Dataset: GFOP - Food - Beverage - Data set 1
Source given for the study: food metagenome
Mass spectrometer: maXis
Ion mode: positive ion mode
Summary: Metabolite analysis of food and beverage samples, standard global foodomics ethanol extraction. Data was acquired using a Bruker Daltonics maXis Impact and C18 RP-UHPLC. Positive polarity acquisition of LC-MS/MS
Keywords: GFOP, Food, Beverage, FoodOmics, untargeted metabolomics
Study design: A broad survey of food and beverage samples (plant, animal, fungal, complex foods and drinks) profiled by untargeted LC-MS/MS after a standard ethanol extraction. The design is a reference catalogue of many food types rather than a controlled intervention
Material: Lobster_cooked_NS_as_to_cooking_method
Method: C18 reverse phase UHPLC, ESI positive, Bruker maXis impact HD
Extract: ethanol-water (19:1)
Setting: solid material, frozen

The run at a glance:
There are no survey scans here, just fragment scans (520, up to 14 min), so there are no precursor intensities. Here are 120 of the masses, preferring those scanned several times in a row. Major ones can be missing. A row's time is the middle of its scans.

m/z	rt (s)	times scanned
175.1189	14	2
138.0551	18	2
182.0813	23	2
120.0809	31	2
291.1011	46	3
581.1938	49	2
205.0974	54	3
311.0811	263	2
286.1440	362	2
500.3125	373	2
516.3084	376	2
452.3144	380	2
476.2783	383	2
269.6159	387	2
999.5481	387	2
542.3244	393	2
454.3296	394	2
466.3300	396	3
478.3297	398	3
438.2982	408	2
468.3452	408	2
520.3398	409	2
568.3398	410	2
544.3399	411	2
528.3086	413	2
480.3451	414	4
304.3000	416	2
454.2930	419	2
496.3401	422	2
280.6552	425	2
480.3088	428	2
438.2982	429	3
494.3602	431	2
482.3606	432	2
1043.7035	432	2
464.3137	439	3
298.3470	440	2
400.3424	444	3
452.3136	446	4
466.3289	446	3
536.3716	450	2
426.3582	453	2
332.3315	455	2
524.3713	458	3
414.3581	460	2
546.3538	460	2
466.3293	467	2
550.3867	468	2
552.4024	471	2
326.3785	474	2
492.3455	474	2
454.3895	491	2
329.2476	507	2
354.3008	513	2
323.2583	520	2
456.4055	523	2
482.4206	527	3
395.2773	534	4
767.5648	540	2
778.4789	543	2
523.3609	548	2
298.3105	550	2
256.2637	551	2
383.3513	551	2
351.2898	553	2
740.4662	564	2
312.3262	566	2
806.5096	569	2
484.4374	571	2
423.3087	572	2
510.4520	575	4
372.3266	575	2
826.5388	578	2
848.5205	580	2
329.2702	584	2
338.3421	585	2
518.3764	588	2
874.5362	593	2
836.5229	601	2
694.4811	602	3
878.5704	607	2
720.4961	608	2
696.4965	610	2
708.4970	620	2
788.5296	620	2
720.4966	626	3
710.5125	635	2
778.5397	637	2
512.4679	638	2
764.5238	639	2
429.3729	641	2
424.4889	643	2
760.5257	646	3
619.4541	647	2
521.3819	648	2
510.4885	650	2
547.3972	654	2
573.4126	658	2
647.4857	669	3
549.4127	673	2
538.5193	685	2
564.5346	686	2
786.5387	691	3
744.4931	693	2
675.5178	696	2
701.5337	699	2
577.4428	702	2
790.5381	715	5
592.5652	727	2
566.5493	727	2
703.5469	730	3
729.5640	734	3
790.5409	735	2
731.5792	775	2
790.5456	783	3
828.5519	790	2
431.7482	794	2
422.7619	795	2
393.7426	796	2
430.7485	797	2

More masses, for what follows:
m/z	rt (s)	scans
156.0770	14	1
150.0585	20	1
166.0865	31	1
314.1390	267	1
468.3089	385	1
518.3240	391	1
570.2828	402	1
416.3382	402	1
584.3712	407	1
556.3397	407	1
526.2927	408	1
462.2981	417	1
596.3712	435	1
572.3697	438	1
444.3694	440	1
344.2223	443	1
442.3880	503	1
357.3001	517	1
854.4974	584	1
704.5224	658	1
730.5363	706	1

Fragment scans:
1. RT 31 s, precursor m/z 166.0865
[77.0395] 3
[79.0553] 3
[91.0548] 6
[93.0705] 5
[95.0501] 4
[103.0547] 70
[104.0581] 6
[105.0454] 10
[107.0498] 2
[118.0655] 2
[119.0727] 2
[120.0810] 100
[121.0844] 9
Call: Neutral formula C9H11NO2 ([M+H]+); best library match Phenylalanine, SMILES NC(Cc1ccccc1)C(=O)O. Belongs to Carboxylic acids and derivatives.
Peak formulas, by exact mass:
  79.0553 C6H7+ (piece *c1ccccc1)
  91.0548 C7H7+ benzyl/tropylium
  93.0705 C7H9+ (piece *Cc1ccccc1)
  95.0501 C6H7O+ (loss of C3H5NO)
  103.0547 C8H7+ (loss of CH5NO2)
  118.0655 C8H8N+ (loss of CH4O2)
  120.0810 C8H10N+ phenylalanine immonium

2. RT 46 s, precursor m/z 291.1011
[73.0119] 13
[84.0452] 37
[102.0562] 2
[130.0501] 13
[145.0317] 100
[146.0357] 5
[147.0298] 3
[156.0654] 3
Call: [M+H]+ of Glutamyl-S-allylcysteine (C11H18N2O5S); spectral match. C(=O)(O)C(N)CCC(=O)NC(CSCC=C)C(=O)O. Class: Organic acids and derivatives / Carboxylic acids and derivatives.
Peak formulas, by exact mass:
  84.0452 C4H6NO+
  130.0501 C5H8NO3+ (piece *C(=O)CCC(N)C(=O)O)
  145.0317 C6H9O2S+ (piece *C(CSCC=C)C(=O)O)
  156.0654 C7H10NO3+

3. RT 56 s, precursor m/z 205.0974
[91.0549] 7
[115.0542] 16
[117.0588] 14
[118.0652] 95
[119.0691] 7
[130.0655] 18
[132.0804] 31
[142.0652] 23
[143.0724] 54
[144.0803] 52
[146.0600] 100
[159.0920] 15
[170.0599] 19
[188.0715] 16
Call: Putatively Tryptophan (C11H12N2O2, [M+H]+): NC(Cc1c[nH]c2ccccc12)C(=O)O. (Organoheterocyclic compounds / Indoles and derivatives).
Peak formulas, by exact mass:
  91.0549 C7H7+
  115.0542 C9H7+ (loss of C2H6N2O2)
  118.0652 C8H8N+ (piece *c1c[nH]c2ccccc12)
  130.0655 C9H8N+ indolylmethyl (quinolinium)
  132.0804 C9H10N+ (piece *Cc1c[nH]c2ccccc12)
  142.0652 C10H8N+ (loss of CH5NO2)
  143.0724 C10H9N+•
  144.0803 C10H10N+ (loss of CH3NO2)
  146.0600 C9H8NO+ (loss of C2H5NO)
  159.0920 C10H11N2+ tryptophan immonium
  170.0599 C11H8NO+ (loss of H2O + NH3)
  188.0715 C11H10NO2+ (loss of NH3)

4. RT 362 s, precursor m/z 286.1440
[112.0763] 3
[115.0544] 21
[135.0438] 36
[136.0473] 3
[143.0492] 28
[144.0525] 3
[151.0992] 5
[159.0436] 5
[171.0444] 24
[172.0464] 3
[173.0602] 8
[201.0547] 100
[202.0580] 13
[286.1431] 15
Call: Level 2: Piperine | C17H19NO3 | [M+H]+ | O=C(C=CC=Cc1ccc2c(c1)OCO2)N1CCCCC1. Belongs to Alkaloids and derivatives.
Peak formulas, by exact mass:
  112.0763 C6H10NO+ (piece *C(=O)N1CCCCC1)
  115.0544 C9H7+
  135.0438 C8H7O2+
  143.0492 C10H7O+
  159.0436 C10H7O2+
  171.0444 C11H7O2+
  173.0602 C11H9O2+ (piece *C=CC=Cc1ccc2c(c1)OCO2)
  201.0547 C12H9O3+ (piece *C(=O)C=CC=Cc1ccc2c(c1)OCO2)
  286.1431 C17H20NO3+ precursor

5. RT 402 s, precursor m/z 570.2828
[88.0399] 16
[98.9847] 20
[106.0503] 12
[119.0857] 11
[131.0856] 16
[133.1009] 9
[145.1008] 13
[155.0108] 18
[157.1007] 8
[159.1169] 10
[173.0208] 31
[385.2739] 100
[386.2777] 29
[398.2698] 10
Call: LPS 22:6, C28H44NO9P, [M+H]+ (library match). Compound class: lysophosphatidylserine.
Peak formulas, by exact mass:
  98.9847 H4O4P+
  106.0503 C3H8NO3+
  119.0857 C9H11+
  131.0856 C10H11+
  133.1009 C10H13+
  145.1008 C11H13+
  155.0108 C3H8O5P+
  157.1007 C12H13+
  159.1169 C12H15+
  173.0208 C3H10O6P+
  385.2739 C25H37O3+
  398.2698 C25H36NO3+

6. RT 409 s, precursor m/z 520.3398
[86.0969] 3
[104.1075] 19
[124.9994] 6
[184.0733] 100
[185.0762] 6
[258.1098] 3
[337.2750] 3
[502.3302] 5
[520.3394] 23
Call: Lipid: LPC 18:2 (C26H50NO7P, [M+H]+). The chain is known only by its carbons and double bonds.
Peak formulas, by exact mass:
  104.1075 C5H14NO+
  124.9994 C2H6O4P+
  502.3302 C26H49NO6P+ (loss of H2O)
  520.3394 C26H51NO7P+ precursor

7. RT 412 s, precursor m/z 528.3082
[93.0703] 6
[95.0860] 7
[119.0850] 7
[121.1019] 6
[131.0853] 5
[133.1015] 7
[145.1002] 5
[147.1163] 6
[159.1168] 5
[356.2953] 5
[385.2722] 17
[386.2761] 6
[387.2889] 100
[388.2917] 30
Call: [M+H]+ of LPE 22:5, C27H46NO7P (rule-based lipid annotation).
Peak formulas, by exact mass:
  93.0703 C7H9+
  95.0860 C7H11+
  119.0850 C9H11+
  121.1019 C9H13+
  131.0853 C10H11+
  133.1015 C10H13+
  147.1163 C11H15+
  159.1168 C12H15+
  356.2953 C24H38NO+
  385.2722 C18H42O6P+
  387.2889 C25H39O3+

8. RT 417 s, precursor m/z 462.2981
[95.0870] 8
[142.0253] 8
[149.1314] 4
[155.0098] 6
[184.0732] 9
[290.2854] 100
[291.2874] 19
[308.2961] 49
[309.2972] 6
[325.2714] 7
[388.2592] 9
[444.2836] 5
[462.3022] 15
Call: Likely the lipid LPE O-18:3 (C23H44NO6P, [M+H]+). This scan alone may not settle the call.
Peak formulas, by exact mass:
  155.0098 C3H8O5P+
  290.2854 C20H36N+
  308.2961 C20H38NO+
  462.3022 C23H45NO6P+ precursor

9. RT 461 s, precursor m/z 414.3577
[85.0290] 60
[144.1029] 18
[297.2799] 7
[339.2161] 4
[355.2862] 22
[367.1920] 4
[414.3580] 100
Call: acylcarnitine; CAR 17:0; C24H47NO4; [M+H]+.
Peak formulas, by exact mass:
  85.0290 C4H5O2+
  144.1029 C7H14NO2+
  297.2799 C19H37O2+
  355.2862 C21H39O4+ (loss of C3H9N)
  414.3580 C24H48NO4+ precursor

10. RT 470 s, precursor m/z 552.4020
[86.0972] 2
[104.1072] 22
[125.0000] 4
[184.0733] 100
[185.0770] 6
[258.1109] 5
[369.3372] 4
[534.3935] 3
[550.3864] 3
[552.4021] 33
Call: Lipid: LPC 20:0 (C28H58NO7P, [M+H]+). Branching and the place of the chain on the backbone are not determined.
Peak formulas, by exact mass:
  104.1072 C5H14NO+
  258.1109 C8H21NO6P+
  552.4021 C28H59NO7P+ precursor

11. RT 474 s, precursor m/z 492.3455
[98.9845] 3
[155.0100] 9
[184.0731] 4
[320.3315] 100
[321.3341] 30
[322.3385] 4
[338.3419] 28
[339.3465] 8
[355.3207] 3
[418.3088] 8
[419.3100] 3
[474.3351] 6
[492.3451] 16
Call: Likely the lipid LPE O-20:2 (C25H50NO6P, [M+H]+).
Peak formulas, by exact mass:
  155.0100 C3H8O5P+
  320.3315 C22H42N+
  338.3419 C22H44NO+
  418.3088 C22H45NO4P+ (loss of C3H6O2)
  474.3351 C25H49NO5P+ (loss of H2O)
  492.3451 C25H51NO6P+ precursor

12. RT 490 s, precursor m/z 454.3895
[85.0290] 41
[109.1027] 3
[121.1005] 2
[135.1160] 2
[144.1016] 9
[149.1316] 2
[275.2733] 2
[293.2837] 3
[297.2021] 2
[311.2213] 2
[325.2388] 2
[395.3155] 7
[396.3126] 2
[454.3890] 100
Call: CAR 20:1, C27H51NO4, [M+H]+; acylcarnitine by its class-specific fragments. Double-bond position and branching are not determined.
Peak formulas, by exact mass:
  85.0290 C4H5O2+
  121.1005 C9H13+
  144.1016 C7H14NO2+
  275.2733 C20H35+
  293.2837 C20H37O+
  311.2213 C18H31O4+
  325.2388 C19H33O4+
  395.3155 C24H43O4+ (loss of C3H9N)
  396.3126 C23H42NO4+ (loss of C4H10)
  454.3890 C27H52NO4+ precursor

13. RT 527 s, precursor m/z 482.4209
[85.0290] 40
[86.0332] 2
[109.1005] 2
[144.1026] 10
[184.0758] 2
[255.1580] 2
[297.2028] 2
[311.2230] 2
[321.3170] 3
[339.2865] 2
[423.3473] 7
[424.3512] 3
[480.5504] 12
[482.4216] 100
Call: Lipid: CAR 22:1 (C29H55NO4, [M+H]+).
Peak formulas, by exact mass:
  85.0290 C4H5O2+
  109.1005 C8H13+
  144.1026 C7H14NO2+
  311.2230 C18H31O4+
  321.3170 C22H41O+
  423.3473 C26H47O4+ (loss of C3H9N)
  482.4216 C29H56NO4+ precursor

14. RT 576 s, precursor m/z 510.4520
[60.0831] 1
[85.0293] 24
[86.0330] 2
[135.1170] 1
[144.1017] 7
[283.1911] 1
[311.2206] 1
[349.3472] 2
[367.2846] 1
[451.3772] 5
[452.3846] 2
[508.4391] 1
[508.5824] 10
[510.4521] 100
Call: CAR 24:1, C31H59NO4, [M+H]+; acylcarnitine by its class-specific fragments.
Peak formulas, by exact mass:
  85.0293 C4H5O2+
  135.1170 C10H15+
  144.1017 C7H14NO2+
  283.1911 C16H27O4+
  349.3472 C24H45O+
  367.2846 C22H39O4+
  510.4521 C31H60NO4+ precursor

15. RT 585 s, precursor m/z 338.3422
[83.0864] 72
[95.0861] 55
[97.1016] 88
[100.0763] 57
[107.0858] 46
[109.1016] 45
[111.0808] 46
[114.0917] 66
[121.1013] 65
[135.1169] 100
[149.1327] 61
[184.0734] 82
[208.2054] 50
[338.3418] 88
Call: C22H43NO, seen as [M+H]+: FA 22:1 amide. (fatty acid amide).
Peak formulas, by exact mass:
  83.0864 C6H11+
  95.0861 C7H11+
  97.1016 C7H13+
  100.0763 C5H10NO+
  107.0858 C8H11+
  109.1016 C8H13+
  111.0808 C7H11O+
  114.0917 C6H12NO+
  121.1013 C9H13+
  135.1169 C10H15+
  149.1327 C11H17+
  338.3418 C22H44NO+ precursor

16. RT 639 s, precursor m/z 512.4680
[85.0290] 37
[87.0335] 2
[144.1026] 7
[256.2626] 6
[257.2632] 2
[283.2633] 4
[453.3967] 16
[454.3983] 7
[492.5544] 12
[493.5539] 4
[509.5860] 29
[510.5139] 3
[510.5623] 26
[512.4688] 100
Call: acylcarnitine; CAR 24:0; C31H61NO4; [M+H]+.
Peak formulas, by exact mass:
  85.0290 C4H5O2+
  144.1026 C7H14NO2+
  283.2633 C18H35O2+
  512.4688 C31H62NO4+ precursor

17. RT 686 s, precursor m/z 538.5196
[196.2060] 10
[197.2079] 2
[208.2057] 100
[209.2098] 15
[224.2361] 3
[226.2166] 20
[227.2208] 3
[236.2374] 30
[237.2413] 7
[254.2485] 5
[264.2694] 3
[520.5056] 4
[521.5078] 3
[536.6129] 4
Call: Tentatively the lipid Cer 34:1;O2 (C34H67NO3, [M+H]+).
Peak formulas, by exact mass:
  196.2060 C13H26N+
  208.2057 C14H26N+
  226.2166 C14H28NO+
  236.2374 C16H30N+
  254.2485 C16H32NO+

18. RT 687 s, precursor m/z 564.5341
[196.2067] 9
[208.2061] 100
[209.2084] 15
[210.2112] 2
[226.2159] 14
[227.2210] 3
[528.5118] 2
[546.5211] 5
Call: Tentatively the lipid Cer 36:2;O2 (C36H69NO3, [M+H]+).
Peak formulas, by exact mass:
  196.2067 C13H26N+
  208.2061 C14H26N+

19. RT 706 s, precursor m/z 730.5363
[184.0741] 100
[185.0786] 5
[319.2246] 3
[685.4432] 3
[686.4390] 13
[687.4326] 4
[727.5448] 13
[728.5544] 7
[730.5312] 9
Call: PC 32:2, C40H76NO8P, [M+H]+; phosphatidylcholine by its class-specific fragments.

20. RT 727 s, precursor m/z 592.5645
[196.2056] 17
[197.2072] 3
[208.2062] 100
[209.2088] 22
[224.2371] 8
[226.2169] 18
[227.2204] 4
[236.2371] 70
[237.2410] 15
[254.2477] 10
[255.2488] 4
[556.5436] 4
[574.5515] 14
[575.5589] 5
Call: Tentatively the lipid Cer 38:2;O2 (C38H73NO3, [M+H]+).
Peak formulas, by exact mass:
  196.2056 C13H26N+
  208.2062 C14H26N+
  224.2371 C15H30N+
  226.2169 C14H28NO+
  236.2371 C16H30N+
  254.2477 C16H32NO+

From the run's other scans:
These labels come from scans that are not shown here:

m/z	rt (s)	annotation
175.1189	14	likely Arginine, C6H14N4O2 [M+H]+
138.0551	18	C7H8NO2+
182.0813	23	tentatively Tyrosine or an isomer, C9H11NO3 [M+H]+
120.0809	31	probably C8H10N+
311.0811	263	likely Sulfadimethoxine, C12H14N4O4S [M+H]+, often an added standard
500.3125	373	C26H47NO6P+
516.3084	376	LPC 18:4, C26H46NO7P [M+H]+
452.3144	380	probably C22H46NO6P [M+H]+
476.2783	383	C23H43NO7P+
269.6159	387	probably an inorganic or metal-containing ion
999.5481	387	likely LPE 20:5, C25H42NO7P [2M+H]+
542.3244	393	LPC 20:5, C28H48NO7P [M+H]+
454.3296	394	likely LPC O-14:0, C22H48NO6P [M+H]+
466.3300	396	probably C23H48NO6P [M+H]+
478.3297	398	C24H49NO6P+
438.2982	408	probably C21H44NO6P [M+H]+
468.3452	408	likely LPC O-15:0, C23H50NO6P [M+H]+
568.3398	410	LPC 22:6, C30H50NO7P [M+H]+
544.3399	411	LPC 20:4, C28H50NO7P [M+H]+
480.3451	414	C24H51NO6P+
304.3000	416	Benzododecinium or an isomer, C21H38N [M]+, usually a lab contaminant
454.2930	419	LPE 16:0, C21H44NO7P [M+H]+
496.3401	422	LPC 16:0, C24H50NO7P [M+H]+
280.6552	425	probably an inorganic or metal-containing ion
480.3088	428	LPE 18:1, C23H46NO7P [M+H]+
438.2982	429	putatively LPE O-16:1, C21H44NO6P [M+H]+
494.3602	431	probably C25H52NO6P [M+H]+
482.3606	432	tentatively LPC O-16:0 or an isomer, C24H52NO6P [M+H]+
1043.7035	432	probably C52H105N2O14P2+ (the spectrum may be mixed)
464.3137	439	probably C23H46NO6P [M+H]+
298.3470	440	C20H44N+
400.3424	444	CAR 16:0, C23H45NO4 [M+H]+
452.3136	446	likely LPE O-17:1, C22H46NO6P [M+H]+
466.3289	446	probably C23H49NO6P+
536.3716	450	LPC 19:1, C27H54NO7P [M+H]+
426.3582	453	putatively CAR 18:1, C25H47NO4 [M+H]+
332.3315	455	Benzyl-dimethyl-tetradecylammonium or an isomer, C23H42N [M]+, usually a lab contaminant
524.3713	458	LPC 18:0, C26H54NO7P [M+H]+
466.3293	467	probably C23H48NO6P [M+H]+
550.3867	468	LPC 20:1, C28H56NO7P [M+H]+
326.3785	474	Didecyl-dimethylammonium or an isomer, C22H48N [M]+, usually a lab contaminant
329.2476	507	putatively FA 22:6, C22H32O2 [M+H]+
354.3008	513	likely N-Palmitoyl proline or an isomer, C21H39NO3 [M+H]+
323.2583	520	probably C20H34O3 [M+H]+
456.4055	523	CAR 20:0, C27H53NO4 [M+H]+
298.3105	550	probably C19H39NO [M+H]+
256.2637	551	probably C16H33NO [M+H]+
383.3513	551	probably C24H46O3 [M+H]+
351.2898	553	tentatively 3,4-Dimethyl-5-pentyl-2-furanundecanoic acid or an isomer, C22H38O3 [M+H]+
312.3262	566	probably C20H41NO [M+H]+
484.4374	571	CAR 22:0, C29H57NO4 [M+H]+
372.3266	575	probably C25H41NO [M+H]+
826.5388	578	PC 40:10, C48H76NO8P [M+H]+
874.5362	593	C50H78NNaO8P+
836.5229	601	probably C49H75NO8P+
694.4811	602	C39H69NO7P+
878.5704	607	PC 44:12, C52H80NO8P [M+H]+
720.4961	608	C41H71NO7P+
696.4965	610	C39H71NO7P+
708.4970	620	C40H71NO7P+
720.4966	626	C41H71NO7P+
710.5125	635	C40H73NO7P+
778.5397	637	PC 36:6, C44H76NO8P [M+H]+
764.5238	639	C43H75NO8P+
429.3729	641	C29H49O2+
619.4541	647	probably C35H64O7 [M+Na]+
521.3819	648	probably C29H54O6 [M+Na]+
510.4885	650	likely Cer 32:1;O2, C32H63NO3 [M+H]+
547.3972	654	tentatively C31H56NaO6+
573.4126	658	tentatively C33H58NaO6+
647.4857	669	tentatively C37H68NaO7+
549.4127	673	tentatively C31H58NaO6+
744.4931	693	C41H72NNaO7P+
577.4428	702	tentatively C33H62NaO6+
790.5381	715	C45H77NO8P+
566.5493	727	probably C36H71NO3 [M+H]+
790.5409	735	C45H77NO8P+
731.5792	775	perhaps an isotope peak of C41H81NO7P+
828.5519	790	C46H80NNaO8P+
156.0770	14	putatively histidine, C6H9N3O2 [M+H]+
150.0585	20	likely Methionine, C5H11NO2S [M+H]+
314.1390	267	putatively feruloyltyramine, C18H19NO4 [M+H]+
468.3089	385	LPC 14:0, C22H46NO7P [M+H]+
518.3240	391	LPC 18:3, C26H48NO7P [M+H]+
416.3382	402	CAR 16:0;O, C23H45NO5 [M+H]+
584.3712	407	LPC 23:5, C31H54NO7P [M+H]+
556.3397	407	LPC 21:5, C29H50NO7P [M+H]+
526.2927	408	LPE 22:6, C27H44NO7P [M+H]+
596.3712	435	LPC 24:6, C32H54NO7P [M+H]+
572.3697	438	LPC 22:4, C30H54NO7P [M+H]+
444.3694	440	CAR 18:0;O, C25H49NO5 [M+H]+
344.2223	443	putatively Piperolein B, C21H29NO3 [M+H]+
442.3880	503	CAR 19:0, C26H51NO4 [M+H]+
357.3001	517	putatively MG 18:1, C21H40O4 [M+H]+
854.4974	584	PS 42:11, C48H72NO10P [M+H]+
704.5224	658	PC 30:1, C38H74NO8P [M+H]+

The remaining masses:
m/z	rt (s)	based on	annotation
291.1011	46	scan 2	putatively Glutamyl-S-allylcysteine, C11H18N2O5S [M+H]+
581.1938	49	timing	probably [2M+H]+ of the molecule that gives 291.1011 (putatively Glutamyl-S-allylcysteine)
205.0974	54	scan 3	putatively Tryptophan, C11H12N2O2 [M+H]+
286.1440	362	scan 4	putatively Piperine, C17H19NO3 [M+H]+
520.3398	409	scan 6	LPC 18:2, C26H50NO7P [M+H]+
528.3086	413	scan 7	LPE 22:5, C27H46NO7P [M+H]+
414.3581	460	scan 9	CAR 17:0, C24H47NO4 [M+H]+
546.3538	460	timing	probably [M+Na]+ of the molecule that gives 524.3713 (LPC 18:0)
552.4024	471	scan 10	LPC 20:0, C28H58NO7P [M+H]+
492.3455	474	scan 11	likely LPE O-20:2, C25H50NO6P [M+H]+
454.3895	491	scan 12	CAR 20:1, C27H51NO4 [M+H]+
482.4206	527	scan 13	CAR 22:1, C29H55NO4 [M+H]+
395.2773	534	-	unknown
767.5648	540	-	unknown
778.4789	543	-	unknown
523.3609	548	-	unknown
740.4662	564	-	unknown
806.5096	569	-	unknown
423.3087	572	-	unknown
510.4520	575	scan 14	CAR 24:1, C31H59NO4 [M+H]+
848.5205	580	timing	probably [M+Na]+ of the molecule that gives 826.5388 (PC 40:10)
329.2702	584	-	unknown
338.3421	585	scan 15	putatively FA 22:1 amide, C22H43NO [M+H]+, usually a lab contaminant
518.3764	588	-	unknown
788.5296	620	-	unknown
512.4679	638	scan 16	CAR 24:0, C31H61NO4 [M+H]+
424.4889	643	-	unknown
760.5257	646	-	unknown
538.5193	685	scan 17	tentatively Cer 34:1;O2, C34H67NO3 [M+H]+
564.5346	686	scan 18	tentatively Cer 36:2;O2, C36H69NO3 [M+H]+
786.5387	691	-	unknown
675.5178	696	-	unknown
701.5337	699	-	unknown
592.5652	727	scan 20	tentatively Cer 38:2;O2, C38H73NO3 [M+H]+
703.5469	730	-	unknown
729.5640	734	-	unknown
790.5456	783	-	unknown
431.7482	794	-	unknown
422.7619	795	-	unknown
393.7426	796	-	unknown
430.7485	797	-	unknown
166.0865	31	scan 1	putatively Phenylalanine, C9H11NO2 [M+H]+
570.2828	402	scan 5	putatively LPS 22:6, C28H44NO9P [M+H]+
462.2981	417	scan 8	likely LPE O-18:3, C23H44NO6P [M+H]+
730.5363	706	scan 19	PC 32:2, C40H76NO8P [M+H]+

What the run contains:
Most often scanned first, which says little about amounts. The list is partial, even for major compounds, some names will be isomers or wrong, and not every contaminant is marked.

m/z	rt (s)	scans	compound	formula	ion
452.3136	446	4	likely LPE O-17:1	C22H46NO6P	[M+H]+
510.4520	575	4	CAR 24:1	C31H59NO4	[M+H]+
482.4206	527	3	CAR 22:1	C29H55NO4	[M+H]+
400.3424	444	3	CAR 16:0	C23H45NO4	[M+H]+
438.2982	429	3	putatively LPE O-16:1	C21H44NO6P	[M+H]+
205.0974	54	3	putatively Tryptophan	C11H12N2O2	[M+H]+
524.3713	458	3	LPC 18:0	C26H54NO7P	[M+H]+
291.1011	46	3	putatively Glutamyl-S-allylcysteine	C11H18N2O5S	[M+H]+
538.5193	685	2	tentatively Cer 34:1;O2	C34H67NO3	[M+H]+
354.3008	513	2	likely N-Palmitoyl proline or an isomer	C21H39NO3	[M+H]+
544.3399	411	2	LPC 20:4	C28H50NO7P	[M+H]+
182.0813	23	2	tentatively Tyrosine or an isomer	C9H11NO3	[M+H]+
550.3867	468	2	LPC 20:1	C28H56NO7P	[M+H]+
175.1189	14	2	likely Arginine	C6H14N4O2	[M+H]+
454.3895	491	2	CAR 20:1	C27H51NO4	[M+H]+
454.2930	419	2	LPE 16:0	C21H44NO7P	[M+H]+
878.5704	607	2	PC 44:12	C52H80NO8P	[M+H]+
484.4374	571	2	CAR 22:0	C29H57NO4	[M+H]+
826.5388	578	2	PC 40:10	C48H76NO8P	[M+H]+
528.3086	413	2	LPE 22:5	C27H46NO7P	[M+H]+
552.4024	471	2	LPC 20:0	C28H58NO7P	[M+H]+
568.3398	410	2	LPC 22:6	C30H50NO7P	[M+H]+
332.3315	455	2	Benzyl-dimethyl-tetradecylammonium or an isomer, usually a lab contaminant	C23H42N	[M]+
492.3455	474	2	likely LPE O-20:2	C25H50NO6P	[M+H]+
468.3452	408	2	likely LPC O-15:0	C23H50NO6P	[M+H]+
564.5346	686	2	tentatively Cer 36:2;O2	C36H69NO3	[M+H]+
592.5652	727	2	tentatively Cer 38:2;O2	C38H73NO3	[M+H]+
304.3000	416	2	Benzododecinium or an isomer, usually a lab contaminant	C21H38N	[M]+
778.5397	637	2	PC 36:6	C44H76NO8P	[M+H]+
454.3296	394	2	likely LPC O-14:0	C22H48NO6P	[M+H]+
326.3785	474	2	Didecyl-dimethylammonium or an isomer, usually a lab contaminant	C22H48N	[M]+
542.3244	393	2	LPC 20:5	C28H48NO7P	[M+H]+
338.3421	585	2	putatively FA 22:1 amide, usually a lab contaminant	C22H43NO	[M+H]+
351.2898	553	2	tentatively 3,4-Dimethyl-5-pentyl-2-furanundecanoic acid or an isomer	C22H38O3	[M+H]+
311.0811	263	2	likely Sulfadimethoxine, often an added standard	C12H14N4O4S	[M+H]+
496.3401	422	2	LPC 16:0	C24H50NO7P	[M+H]+
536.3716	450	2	LPC 19:1	C27H54NO7P	[M+H]+
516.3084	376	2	LPC 18:4	C26H46NO7P	[M+H]+
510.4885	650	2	likely Cer 32:1;O2	C32H63NO3	[M+H]+
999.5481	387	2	likely LPE 20:5	C25H42NO7P	[2M+H]+
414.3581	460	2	CAR 17:0	C24H47NO4	[M+H]+
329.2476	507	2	putatively FA 22:6	C22H32O2	[M+H]+
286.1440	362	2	putatively Piperine	C17H19NO3	[M+H]+
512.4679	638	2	CAR 24:0	C31H61NO4	[M+H]+
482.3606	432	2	tentatively LPC O-16:0 or an isomer	C24H52NO6P	[M+H]+
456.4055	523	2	CAR 20:0	C27H53NO4	[M+H]+
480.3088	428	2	LPE 18:1	C23H46NO7P	[M+H]+
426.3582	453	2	putatively CAR 18:1	C25H47NO4	[M+H]+
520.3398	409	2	LPC 18:2	C26H50NO7P	[M+H]+
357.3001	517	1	putatively MG 18:1	C21H40O4	[M+H]+
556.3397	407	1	LPC 21:5	C29H50NO7P	[M+H]+
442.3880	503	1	CAR 19:0	C26H51NO4	[M+H]+
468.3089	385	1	LPC 14:0	C22H46NO7P	[M+H]+
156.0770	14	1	putatively histidine	C6H9N3O2	[M+H]+
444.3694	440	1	CAR 18:0;O	C25H49NO5	[M+H]+
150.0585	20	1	likely Methionine	C5H11NO2S	[M+H]+
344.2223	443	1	putatively Piperolein B	C21H29NO3	[M+H]+
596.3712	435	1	LPC 24:6	C32H54NO7P	[M+H]+
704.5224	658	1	PC 30:1	C38H74NO8P	[M+H]+
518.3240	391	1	LPC 18:3	C26H48NO7P	[M+H]+
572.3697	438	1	LPC 22:4	C30H54NO7P	[M+H]+
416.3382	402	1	CAR 16:0;O	C23H45NO5	[M+H]+
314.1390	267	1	putatively feruloyltyramine	C18H19NO4	[M+H]+
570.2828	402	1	putatively LPS 22:6	C28H44NO9P	[M+H]+
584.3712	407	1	LPC 23:5	C31H54NO7P	[M+H]+
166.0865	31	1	putatively Phenylalanine	C9H11NO2	[M+H]+
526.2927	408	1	LPE 22:6	C27H44NO7P	[M+H]+
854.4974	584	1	PS 42:11	C48H72NO10P	[M+H]+
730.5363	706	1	PC 32:2	C40H76NO8P	[M+H]+
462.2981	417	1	likely LPE O-18:3	C23H44NO6P	[M+H]+